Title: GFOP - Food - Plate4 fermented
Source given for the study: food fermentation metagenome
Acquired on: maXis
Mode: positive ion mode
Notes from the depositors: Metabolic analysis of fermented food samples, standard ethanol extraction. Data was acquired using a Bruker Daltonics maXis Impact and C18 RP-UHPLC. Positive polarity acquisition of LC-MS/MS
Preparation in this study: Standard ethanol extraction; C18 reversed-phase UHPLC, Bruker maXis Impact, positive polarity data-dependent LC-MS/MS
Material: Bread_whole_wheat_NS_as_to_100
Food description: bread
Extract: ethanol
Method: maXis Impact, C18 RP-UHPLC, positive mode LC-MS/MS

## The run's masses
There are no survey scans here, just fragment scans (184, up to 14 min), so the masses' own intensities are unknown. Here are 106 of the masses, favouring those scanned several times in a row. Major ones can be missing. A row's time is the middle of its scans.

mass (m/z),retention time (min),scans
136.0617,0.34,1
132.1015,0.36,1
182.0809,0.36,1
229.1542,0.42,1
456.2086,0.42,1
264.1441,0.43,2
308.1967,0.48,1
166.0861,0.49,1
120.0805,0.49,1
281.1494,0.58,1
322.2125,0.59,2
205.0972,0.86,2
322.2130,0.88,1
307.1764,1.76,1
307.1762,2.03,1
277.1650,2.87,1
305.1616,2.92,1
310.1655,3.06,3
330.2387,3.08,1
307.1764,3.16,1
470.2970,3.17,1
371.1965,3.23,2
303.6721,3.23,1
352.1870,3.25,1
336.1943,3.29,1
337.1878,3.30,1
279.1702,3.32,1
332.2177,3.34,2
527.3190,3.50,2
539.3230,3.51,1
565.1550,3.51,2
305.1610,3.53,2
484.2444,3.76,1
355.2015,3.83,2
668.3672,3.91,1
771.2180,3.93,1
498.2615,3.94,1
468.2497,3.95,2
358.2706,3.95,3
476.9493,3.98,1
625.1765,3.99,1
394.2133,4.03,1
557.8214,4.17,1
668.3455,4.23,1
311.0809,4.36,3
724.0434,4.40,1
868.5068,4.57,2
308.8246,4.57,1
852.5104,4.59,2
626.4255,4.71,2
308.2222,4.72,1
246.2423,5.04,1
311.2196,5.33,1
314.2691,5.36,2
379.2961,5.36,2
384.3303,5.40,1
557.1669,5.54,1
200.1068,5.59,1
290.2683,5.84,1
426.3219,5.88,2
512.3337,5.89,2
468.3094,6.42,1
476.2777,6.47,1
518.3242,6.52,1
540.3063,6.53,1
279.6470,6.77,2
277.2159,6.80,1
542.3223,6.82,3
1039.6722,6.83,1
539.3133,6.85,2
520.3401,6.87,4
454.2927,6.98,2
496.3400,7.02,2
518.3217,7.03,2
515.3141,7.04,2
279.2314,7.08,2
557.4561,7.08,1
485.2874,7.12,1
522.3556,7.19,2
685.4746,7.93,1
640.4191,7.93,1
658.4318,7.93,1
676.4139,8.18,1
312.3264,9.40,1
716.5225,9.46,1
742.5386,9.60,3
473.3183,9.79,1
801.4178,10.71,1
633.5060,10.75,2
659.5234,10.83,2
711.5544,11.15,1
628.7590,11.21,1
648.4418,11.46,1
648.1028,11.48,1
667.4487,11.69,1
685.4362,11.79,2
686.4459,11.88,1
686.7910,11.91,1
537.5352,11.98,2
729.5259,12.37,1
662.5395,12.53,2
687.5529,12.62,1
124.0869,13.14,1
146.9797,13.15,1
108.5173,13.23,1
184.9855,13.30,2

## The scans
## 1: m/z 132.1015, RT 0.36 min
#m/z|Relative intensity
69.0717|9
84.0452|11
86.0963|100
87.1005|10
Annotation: Tentatively Leucine, CC(C)CC(N)C(=O)O or a related isomer (C6H13NO2, [M+H]+). Confidence 0.63.
Fragment ions:
84.0452 = C4H6NO+
86.0963 = C5H12N+ loss of CH2O2

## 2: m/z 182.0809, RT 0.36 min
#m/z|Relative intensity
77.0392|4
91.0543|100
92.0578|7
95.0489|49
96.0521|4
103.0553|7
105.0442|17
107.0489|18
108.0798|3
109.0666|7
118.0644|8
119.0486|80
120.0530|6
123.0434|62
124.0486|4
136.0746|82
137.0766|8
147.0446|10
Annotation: Neutral formula C9H11NO3 ([M+H]+); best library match Tyrosine, SMILES NC(Cc1ccc(O)cc1)C(=O)O. A positional isomer or stereoisomer could give the same spectrum.
Fragment ions:
77.0392 = C6H5+ phenyl
91.0543 = C7H7+ benzyl/tropylium
95.0489 = C6H7O+ (piece *c1ccc(O)cc1)
107.0489 = C7H7O+ hydroxybenzyl
118.0644 = C8H8N+ loss of CH2O2 + H2O
119.0486 = C8H7O+ loss of CH5NO2
123.0434 = C7H7O2+ loss of C2H5NO
136.0746 = C8H10NO+ tyrosine immonium
147.0446 = C9H7O2+ loss of H2O + NH3

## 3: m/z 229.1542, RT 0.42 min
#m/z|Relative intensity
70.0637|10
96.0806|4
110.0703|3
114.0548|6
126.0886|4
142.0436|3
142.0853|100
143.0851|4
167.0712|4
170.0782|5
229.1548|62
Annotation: [M]+ of C11H21N2O3; best candidate, uncertain: Tmap, CC(C(=O)N1CCCC1C(=O)[O-])[N+](C)(C)C. Confidence 0.67.
Candidates, with the chance of each:
Tmap, CC(C(=O)N1CCCC1C(=O)[O-])[N+](C)(C)C as [M]+ 0.67
C[N+](C)(C)CCC(=O)N1CCCC1C(=O)O as [M]+ (in silico) 0.03
none of these 0.30
Fragment ions:
114.0548 = C5H8NO2+
142.0853 = C7H12NO2+ loss of C4H9NO
229.1548 = C11H21N2O3+ precursor

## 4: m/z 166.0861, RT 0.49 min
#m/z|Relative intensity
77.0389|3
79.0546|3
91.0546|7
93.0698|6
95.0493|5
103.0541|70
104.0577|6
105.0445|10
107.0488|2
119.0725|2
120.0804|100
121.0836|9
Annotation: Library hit: Phenylalanine; C9H11NO2; [M+H]+; NC(Cc1ccccc1)C(=O)O. Regioisomers cannot be ruled out by MS2.
Fragment ions:
79.0546 = C6H7+ (piece *c1ccccc1)
91.0546 = C7H7+ benzyl/tropylium
93.0698 = C7H9+ (piece *Cc1ccccc1)
95.0493 = C6H7O+ loss of C3H5NO
103.0541 = C8H7+ loss of CH5NO2
120.0804 = C8H10N+ phenylalanine immonium

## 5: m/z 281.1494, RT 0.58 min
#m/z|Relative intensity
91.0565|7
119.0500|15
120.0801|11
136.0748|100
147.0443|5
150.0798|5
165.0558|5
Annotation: Tyrosyl-Valine, CC(C)C(NC(=O)C(N)Cc1ccc(O)cc1)C(=O)O or a close isomer (C14H20N2O4, [M+H]+). Confidence 0.97. Class: Carboxylic acids and derivatives.
Fragment ions:
120.0801 = C8H10N+
136.0748 = C8H10NO+
147.0443 = C9H7O2+

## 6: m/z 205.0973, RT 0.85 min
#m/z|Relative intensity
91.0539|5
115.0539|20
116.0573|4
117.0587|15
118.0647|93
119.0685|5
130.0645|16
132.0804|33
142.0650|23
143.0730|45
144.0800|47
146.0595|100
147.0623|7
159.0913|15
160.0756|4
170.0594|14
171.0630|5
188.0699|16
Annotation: C11H12N2O2, seen as [M+H]+. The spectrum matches Tryptophan, NC(Cc1c[nH]c2ccccc12)C(=O)O (MSI level 2).
Fragment ions:
91.0539 = C7H7+
115.0539 = C9H7+ loss of C2H6N2O2
118.0647 = C8H8N+ (piece *c1c[nH]c2ccccc12)
130.0645 = C9H8N+ indolylmethyl (quinolinium)
132.0804 = C9H10N+ (piece *Cc1c[nH]c2ccccc12)
142.0650 = C10H8N+ loss of CH5NO2
143.0730 = C10H9N+•
144.0800 = C10H10N+ loss of CH3NO2
146.0595 = C9H8NO+ loss of C2H5NO
159.0913 = C10H11N2+ tryptophan immonium
170.0594 = C11H8NO+ loss of H2O + NH3
188.0699 = C11H10NO2+ loss of NH3

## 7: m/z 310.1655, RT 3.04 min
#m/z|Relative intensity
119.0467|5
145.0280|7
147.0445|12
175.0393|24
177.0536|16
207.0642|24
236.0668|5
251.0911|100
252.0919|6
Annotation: Putatively Sinapine (C16H24NO5, [M]+): COc1cc(C=CC(=O)OCC[N+](C)(C)C)cc(OC)c1O.
Fragment ions:
147.0445 = C9H7O2+ coumaroyl acylium
207.0642 = C11H11O4+ (piece *C(=O)C=Cc1cc(OC)c(O)c(OC)c1)
251.0911 = C13H15O5+ (piece *CCOC(=O)C=Cc1cc(OC)c(O)c(OC)c1)

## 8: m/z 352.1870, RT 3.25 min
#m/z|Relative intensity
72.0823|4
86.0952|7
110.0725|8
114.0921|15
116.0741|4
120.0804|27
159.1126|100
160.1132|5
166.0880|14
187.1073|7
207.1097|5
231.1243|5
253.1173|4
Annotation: Tentatively Val-Ser-Phe, CC(C)C(N)C(=O)NC(CO)C(=O)NC(Cc1ccccc1)C(=O)O or a related isomer (C17H25N3O5, [M+H]+). Confidence 0.64. Class: Polypeptides.
Fragment ions:
114.0921 = C6H12NO+
120.0804 = C8H10N+
159.1126 = C7H15N2O2+
187.1073 = C8H15N2O3+
253.1173 = C12H17N2O4+ loss of C5H9NO

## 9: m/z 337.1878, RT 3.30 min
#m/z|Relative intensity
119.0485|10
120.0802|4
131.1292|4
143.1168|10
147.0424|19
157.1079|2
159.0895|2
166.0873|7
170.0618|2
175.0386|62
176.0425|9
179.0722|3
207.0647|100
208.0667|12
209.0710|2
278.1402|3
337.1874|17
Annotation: [M+H]+ of C16H24N4O4; best candidate, uncertain: Sinapoylagmatine, COc1cc(C=CC(=O)NCCCCN=C(N)N)cc(OC)c1O. Confidence 0.58. Class: Cinnamic acids and derivatives.
Candidates for C16H24N4O4 [M+H]+, with the chance of each:
Sinapoylagmatine, COc1cc(C=CC(=O)NCCCCN=C(N)N)cc(OC)c1O 0.58
none of these 0.42
Fragment ions:
119.0485 = C8H7O+
143.1168 = C7H15N2O+
147.0424 = C7H5N3O+•
175.0386 = C10H7O3+
207.0647 = C11H11O4+
337.1874 = C16H25N4O4+ precursor

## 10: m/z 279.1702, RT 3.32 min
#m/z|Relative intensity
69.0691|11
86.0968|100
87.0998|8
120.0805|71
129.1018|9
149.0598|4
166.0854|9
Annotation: Level 2: H-Leu-Phe-OH | C15H22N2O3 | [M+H]+ | CC(C)CC(N)C(=O)NC(Cc1ccccc1)C(=O)O Regioisomers cannot be ruled out by MS2.
Fragment ions:
69.0691 = C5H9+
86.0968 = C5H12N+
120.0805 = C8H10N+
129.1018 = C6H13N2O+
166.0854 = C9H12NO2+

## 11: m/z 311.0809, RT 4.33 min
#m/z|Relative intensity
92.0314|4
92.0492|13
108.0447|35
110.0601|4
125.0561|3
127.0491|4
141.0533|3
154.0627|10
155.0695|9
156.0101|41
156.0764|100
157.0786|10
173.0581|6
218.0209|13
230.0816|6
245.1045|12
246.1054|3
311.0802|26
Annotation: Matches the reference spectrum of Sulfadimethoxine. Formula C12H14N4O4S, ion [M+H]+, structure COc1cc(NS(=O)(=O)c2ccc(N)cc2)nc(OC)n1. Alternative with the same formula: Sulfadoxine (COc1ncnc(NS(=O)(=O)c2ccc(N)cc2)c1OC).
Fragment ions:
92.0492 = C6H6N+
108.0447 = C6H6NO+
110.0601 = C6H8NO+
125.0561 = C2H9N2O4+
127.0491 = C5H7N2O2+
154.0627 = C8H10O3+•
155.0695 = C8H11O3+
156.0101 = C4H4N4OS+•
156.0764 = C6H10N3O2+
311.0802 = C12H15N4O4S+ precursor

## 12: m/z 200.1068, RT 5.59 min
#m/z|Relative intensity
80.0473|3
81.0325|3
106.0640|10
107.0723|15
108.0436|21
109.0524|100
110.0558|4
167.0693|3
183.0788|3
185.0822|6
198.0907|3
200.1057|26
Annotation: Tentatively 3-(4-methylanilino)phenol, Cc1ccc(Nc2cccc(O)c2)cc1 or a related isomer (C13H13NO, [M+H]+). Confidence 0.51.
Fragment ions:
106.0640 = C7H8N+ loss of C6H6O
107.0723 = C7H9N+•
108.0436 = C6H6NO+ loss of C7H8
109.0524 = C6H7NO+•
200.1057 = C13H14NO+ precursor

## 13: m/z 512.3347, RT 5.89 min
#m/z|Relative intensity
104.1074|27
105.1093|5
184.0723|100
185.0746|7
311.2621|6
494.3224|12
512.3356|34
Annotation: Tentatively the lipid LPC 16:0;O (C24H50NO8P, [M+H]+). Confidence 0.96.
Fragment ions:
104.1074 = C5H14NO+
184.0723 = C5H15NO4P+
494.3224 = C24H49NO7P+ loss of H2O
512.3356 = C24H51NO8P+ precursor

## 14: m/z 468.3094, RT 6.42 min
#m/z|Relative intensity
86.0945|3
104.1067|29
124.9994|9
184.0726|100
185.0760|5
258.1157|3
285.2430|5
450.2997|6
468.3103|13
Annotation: lysophosphatidylcholine; LPC 14:0; C22H46NO7P; [M+H]+.
Fragment ions:
104.1067 = C5H14NO+
124.9994 = C2H6O4P+
184.0726 = C5H15NO4P+
285.2430 = C17H33O3+
468.3103 = C22H47NO7P+ precursor

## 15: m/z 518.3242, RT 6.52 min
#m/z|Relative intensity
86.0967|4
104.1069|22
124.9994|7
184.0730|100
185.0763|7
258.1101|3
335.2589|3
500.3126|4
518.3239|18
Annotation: Fragments are those of a lysophosphatidylcholine. Mass fits LPC 18:3, C26H48NO7P, as [M+H]+. Double-bond position and branching are not determined.
Fragment ions:
86.0967 = C5H12N+
104.1069 = C5H14NO+
124.9994 = C2H6O4P+
184.0730 = C5H15NO4P+
500.3126 = C26H47NO6P+ loss of H2O
518.3239 = C26H49NO7P+ precursor

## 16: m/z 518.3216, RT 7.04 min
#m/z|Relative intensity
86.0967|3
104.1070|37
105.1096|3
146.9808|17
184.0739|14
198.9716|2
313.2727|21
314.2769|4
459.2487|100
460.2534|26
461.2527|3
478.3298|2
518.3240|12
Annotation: Level 3: C24H50NO7P | [M+Na]+ | LPC 16:0 or isomer. Branching and the place of the chain on the backbone are not determined.
Fragment ions:
86.0967 = C5H12N+
104.1070 = C5H14NO+
146.9808 = C2H5NaO4P+
313.2727 = C19H37O3+
459.2487 = C21H41NaO7P+ loss of C3H9N
518.3240 = C24H50NNaO7P+ precursor

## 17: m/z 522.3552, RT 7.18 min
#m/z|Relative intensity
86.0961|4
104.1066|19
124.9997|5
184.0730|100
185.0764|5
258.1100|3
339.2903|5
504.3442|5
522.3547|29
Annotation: Level 3: LPC 18:1 | C26H52NO7P | [M+H]+.
Fragment ions:
104.1066 = C5H14NO+
124.9997 = C2H6O4P+
184.0730 = C5H15NO4P+
339.2903 = C21H39O3+
504.3442 = C26H51NO6P+ loss of H2O
522.3547 = C26H53NO7P+ precursor

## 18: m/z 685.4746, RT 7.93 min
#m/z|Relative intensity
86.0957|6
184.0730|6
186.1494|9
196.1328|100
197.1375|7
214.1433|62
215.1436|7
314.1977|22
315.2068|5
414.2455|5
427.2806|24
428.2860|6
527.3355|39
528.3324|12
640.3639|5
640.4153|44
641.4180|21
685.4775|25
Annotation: Tentatively Enniatin I, CCC(C)C1OC(=O)C(C(C)C)N(C)C(=O)C(C(C)C)OC(=O)C(C(C)C)N(C)C(=O)C(C(C)CC)OC(=O)C(C(C)C)N(C)C1=O or a related isomer (C35H61N3O9, [M+NH4]+). Confidence 0.52. Class: Peptidomimetics.
Fragment ions:
86.0957 = C5H12N+
186.1494 = C10H20NO2+
196.1328 = C11H18NO2+
214.1433 = C11H20NO3+
215.1436 = C15H19O+
314.1977 = C19H26N2O2+•
315.2068 = C19H27N2O2+
414.2455 = C16H36N3O9+
427.2806 = C22H39N2O6+
527.3355 = C32H47O6+
640.4153 = C33H58N3O9+ loss of C2H7N
685.4775 = C35H65N4O9+ precursor

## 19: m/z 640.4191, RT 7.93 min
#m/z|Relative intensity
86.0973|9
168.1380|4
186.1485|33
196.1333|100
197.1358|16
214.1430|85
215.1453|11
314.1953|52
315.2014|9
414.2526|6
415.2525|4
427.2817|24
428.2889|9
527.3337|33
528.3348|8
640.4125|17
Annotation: Putatively Enniatin B (C33H57N3O9, [M+H]+): CC(C)C1OC(=O)C(C(C)C)N(C)C(=O)C(C(C)C)OC(=O)C(C(C)C)N(C)C(=O)C(C(C)C)OC(=O)C(C(C)C)N(C)C1=O.
Fragment ions:
168.1380 = C10H18NO+
186.1485 = C10H20NO2+
196.1333 = C11H18NO2+
214.1430 = C11H20NO3+
314.1953 = C16H28NO5+
640.4125 = C33H58N3O9+ precursor

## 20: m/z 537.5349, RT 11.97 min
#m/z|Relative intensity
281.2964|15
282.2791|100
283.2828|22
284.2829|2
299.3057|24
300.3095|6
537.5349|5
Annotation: Tentatively N-[2-(hexadecanoylamino)ethyl]hexadecanamide, CCCCCCCCCCCCCCCC(=O)NCCNC(=O)CCCCCCCCCCCCCCC or a related isomer (C34H68N2O2, [M+H]+). Confidence 0.68. Class: Fatty Acyls.
Fragment ions:
282.2791 = C18H36NO+
299.3057 = C18H39N2O+
537.5349 = C34H69N2O2+ precursor

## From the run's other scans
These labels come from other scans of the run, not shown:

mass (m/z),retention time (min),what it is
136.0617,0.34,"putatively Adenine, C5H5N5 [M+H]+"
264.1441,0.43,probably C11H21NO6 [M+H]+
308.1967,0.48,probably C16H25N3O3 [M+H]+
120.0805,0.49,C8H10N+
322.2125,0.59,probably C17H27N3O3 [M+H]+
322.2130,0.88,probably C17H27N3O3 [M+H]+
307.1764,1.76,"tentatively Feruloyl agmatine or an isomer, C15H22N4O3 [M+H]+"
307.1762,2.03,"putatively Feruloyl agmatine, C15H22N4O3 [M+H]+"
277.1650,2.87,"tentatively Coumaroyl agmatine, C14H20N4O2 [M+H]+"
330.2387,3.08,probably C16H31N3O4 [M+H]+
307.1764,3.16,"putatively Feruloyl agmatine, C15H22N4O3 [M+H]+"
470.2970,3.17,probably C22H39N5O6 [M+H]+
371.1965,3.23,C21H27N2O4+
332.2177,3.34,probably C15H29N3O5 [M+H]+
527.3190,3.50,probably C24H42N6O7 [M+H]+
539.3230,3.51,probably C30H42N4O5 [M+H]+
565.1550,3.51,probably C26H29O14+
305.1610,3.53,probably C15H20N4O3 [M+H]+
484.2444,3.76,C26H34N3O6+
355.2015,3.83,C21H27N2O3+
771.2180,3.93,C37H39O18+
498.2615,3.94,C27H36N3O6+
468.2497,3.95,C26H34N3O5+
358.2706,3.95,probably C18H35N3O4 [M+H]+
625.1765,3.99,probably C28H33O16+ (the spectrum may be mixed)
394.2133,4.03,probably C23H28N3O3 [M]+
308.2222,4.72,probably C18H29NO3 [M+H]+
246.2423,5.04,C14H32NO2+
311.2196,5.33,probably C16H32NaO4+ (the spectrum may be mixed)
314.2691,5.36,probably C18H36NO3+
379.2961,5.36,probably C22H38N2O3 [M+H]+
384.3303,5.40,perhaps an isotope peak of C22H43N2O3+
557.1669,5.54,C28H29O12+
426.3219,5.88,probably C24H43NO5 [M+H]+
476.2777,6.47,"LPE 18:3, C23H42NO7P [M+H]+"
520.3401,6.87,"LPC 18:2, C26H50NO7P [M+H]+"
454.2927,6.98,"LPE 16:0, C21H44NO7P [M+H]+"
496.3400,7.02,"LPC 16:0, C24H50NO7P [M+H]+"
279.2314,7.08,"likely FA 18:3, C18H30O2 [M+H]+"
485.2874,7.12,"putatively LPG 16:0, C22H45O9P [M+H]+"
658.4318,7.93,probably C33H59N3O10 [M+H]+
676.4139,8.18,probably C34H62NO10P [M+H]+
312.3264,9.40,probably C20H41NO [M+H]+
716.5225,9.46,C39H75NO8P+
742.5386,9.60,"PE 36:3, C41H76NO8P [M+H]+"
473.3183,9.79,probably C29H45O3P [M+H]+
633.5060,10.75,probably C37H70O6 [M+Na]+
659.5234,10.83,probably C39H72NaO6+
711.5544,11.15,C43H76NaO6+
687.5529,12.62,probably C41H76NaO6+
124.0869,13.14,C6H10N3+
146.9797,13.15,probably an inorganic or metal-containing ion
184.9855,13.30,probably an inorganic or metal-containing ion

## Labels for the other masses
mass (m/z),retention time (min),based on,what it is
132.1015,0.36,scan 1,"tentatively Leucine or an isomer, C6H13NO2 [M+H]+"
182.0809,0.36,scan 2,"putatively Tyrosine, C9H11NO3 [M+H]+"
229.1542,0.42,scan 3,"tentatively Tmap, C11H21N2O3 [M]+"
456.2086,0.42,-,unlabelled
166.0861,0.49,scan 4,"putatively Phenylalanine, C9H11NO2 [M+H]+"
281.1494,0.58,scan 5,"Tyrosyl-Valine or an isomer, C14H20N2O4 [M+H]+"
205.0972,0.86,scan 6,"putatively Tryptophan, C11H12N2O2 [M+H]+"
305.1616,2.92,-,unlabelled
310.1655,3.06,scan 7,"putatively Sinapine, C16H24NO5 [M]+"
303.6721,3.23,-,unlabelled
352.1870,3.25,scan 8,"tentatively Val-Ser-Phe or an isomer, C17H25N3O5 [M+H]+"
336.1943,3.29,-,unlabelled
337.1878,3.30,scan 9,"tentatively Sinapoylagmatine, C16H24N4O4 [M+H]+"
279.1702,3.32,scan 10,"putatively H-Leu-Phe-OH or an isomer, C15H22N2O3 [M+H]+"
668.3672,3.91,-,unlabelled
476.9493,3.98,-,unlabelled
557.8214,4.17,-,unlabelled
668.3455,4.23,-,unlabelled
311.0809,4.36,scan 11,"putatively Sulfadimethoxine or an isomer, C12H14N4O4S [M+H]+, often an added standard"
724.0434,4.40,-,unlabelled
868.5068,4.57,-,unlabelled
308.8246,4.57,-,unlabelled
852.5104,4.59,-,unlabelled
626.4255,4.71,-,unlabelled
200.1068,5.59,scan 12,"tentatively 3-(4-methylanilino)phenol or an isomer, C13H13NO [M+H]+"
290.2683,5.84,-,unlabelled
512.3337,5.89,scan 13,"tentatively LPC 16:0;O, C24H50NO8P [M+H]+"
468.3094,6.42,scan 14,"LPC 14:0, C22H46NO7P [M+H]+"
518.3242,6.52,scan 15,"LPC 18:3, C26H48NO7P [M+H]+"
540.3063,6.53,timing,probably [M+Na]+ of the molecule that gives 518.3242 (LPC 18:3)
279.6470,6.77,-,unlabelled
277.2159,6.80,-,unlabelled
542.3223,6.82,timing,probably [M+Na]+ of the molecule that gives 520.3401 (LPC 18:2)
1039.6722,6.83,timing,probably [2M+H]+ of the molecule that gives 520.3401 (LPC 18:2)
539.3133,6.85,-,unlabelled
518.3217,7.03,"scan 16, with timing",probably [M+Na]+ of the molecule that gives 496.3400 (LPC 16:0)
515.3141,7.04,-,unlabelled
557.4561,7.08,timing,probably [2M+H]+ of the molecule that gives 279.2314 (likely FA 18:3)
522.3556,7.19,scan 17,"LPC 18:1, C26H52NO7P [M+H]+"
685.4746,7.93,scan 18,"tentatively Enniatin I or an isomer, C35H61N3O9 [M+NH4]+"
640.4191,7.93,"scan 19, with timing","putatively Enniatin B, C33H57N3O9 [M+H]+, though it may just be [M+H-H2O]+ of the molecule that gives 658.4318 (C33H59N3O10)"
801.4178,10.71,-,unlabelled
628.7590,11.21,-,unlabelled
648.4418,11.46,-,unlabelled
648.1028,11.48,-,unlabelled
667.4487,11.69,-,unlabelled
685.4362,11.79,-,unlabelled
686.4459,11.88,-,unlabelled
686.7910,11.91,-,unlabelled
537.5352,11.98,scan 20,"tentatively N-[2-(hexadecanoylamino)ethyl]hexadecanamide or an isomer, C34H68N2O2 [M+H]+, usually a lab contaminant"
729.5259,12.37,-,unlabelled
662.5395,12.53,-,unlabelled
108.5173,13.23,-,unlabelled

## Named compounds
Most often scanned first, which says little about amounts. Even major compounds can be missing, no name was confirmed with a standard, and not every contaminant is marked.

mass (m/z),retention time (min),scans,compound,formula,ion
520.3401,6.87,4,LPC 18:2,C26H50NO7P,[M+H]+
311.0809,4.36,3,"putatively Sulfadimethoxine or an isomer, often an added standard",C12H14N4O4S,[M+H]+
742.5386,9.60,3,PE 36:3,C41H76NO8P,[M+H]+
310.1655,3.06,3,putatively Sinapine,C16H24NO5,[M]+
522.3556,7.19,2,LPC 18:1,C26H52NO7P,[M+H]+
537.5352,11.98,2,"tentatively N-[2-(hexadecanoylamino)ethyl]hexadecanamide or an isomer, usually a lab contaminant",C34H68N2O2,[M+H]+
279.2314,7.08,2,likely FA 18:3,C18H30O2,[M+H]+
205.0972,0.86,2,putatively Tryptophan,C11H12N2O2,[M+H]+
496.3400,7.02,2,LPC 16:0,C24H50NO7P,[M+H]+
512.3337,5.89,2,tentatively LPC 16:0;O,C24H50NO8P,[M+H]+
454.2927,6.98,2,LPE 16:0,C21H44NO7P,[M+H]+
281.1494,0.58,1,Tyrosyl-Valine or an isomer,C14H20N2O4,[M+H]+
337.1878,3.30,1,tentatively Sinapoylagmatine,C16H24N4O4,[M+H]+
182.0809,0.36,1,putatively Tyrosine,C9H11NO3,[M+H]+
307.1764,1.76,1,tentatively Feruloyl agmatine or an isomer,C15H22N4O3,[M+H]+
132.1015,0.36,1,tentatively Leucine or an isomer,C6H13NO2,[M+H]+
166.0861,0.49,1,putatively Phenylalanine,C9H11NO2,[M+H]+
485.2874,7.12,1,putatively LPG 16:0,C22H45O9P,[M+H]+
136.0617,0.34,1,putatively Adenine,C5H5N5,[M+H]+
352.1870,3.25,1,tentatively Val-Ser-Phe or an isomer,C17H25N3O5,[M+H]+
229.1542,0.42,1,tentatively Tmap,C11H21N2O3,[M]+
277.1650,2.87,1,tentatively Coumaroyl agmatine,C14H20N4O2,[M+H]+
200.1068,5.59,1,tentatively 3-(4-methylanilino)phenol or an isomer,C13H13NO,[M+H]+
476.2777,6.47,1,LPE 18:3,C23H42NO7P,[M+H]+
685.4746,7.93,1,tentatively Enniatin I or an isomer,C35H61N3O9,[M+NH4]+
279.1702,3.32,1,putatively H-Leu-Phe-OH or an isomer,C15H22N2O3,[M+H]+
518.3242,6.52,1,LPC 18:3,C26H48NO7P,[M+H]+
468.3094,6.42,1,LPC 14:0,C22H46NO7P,[M+H]+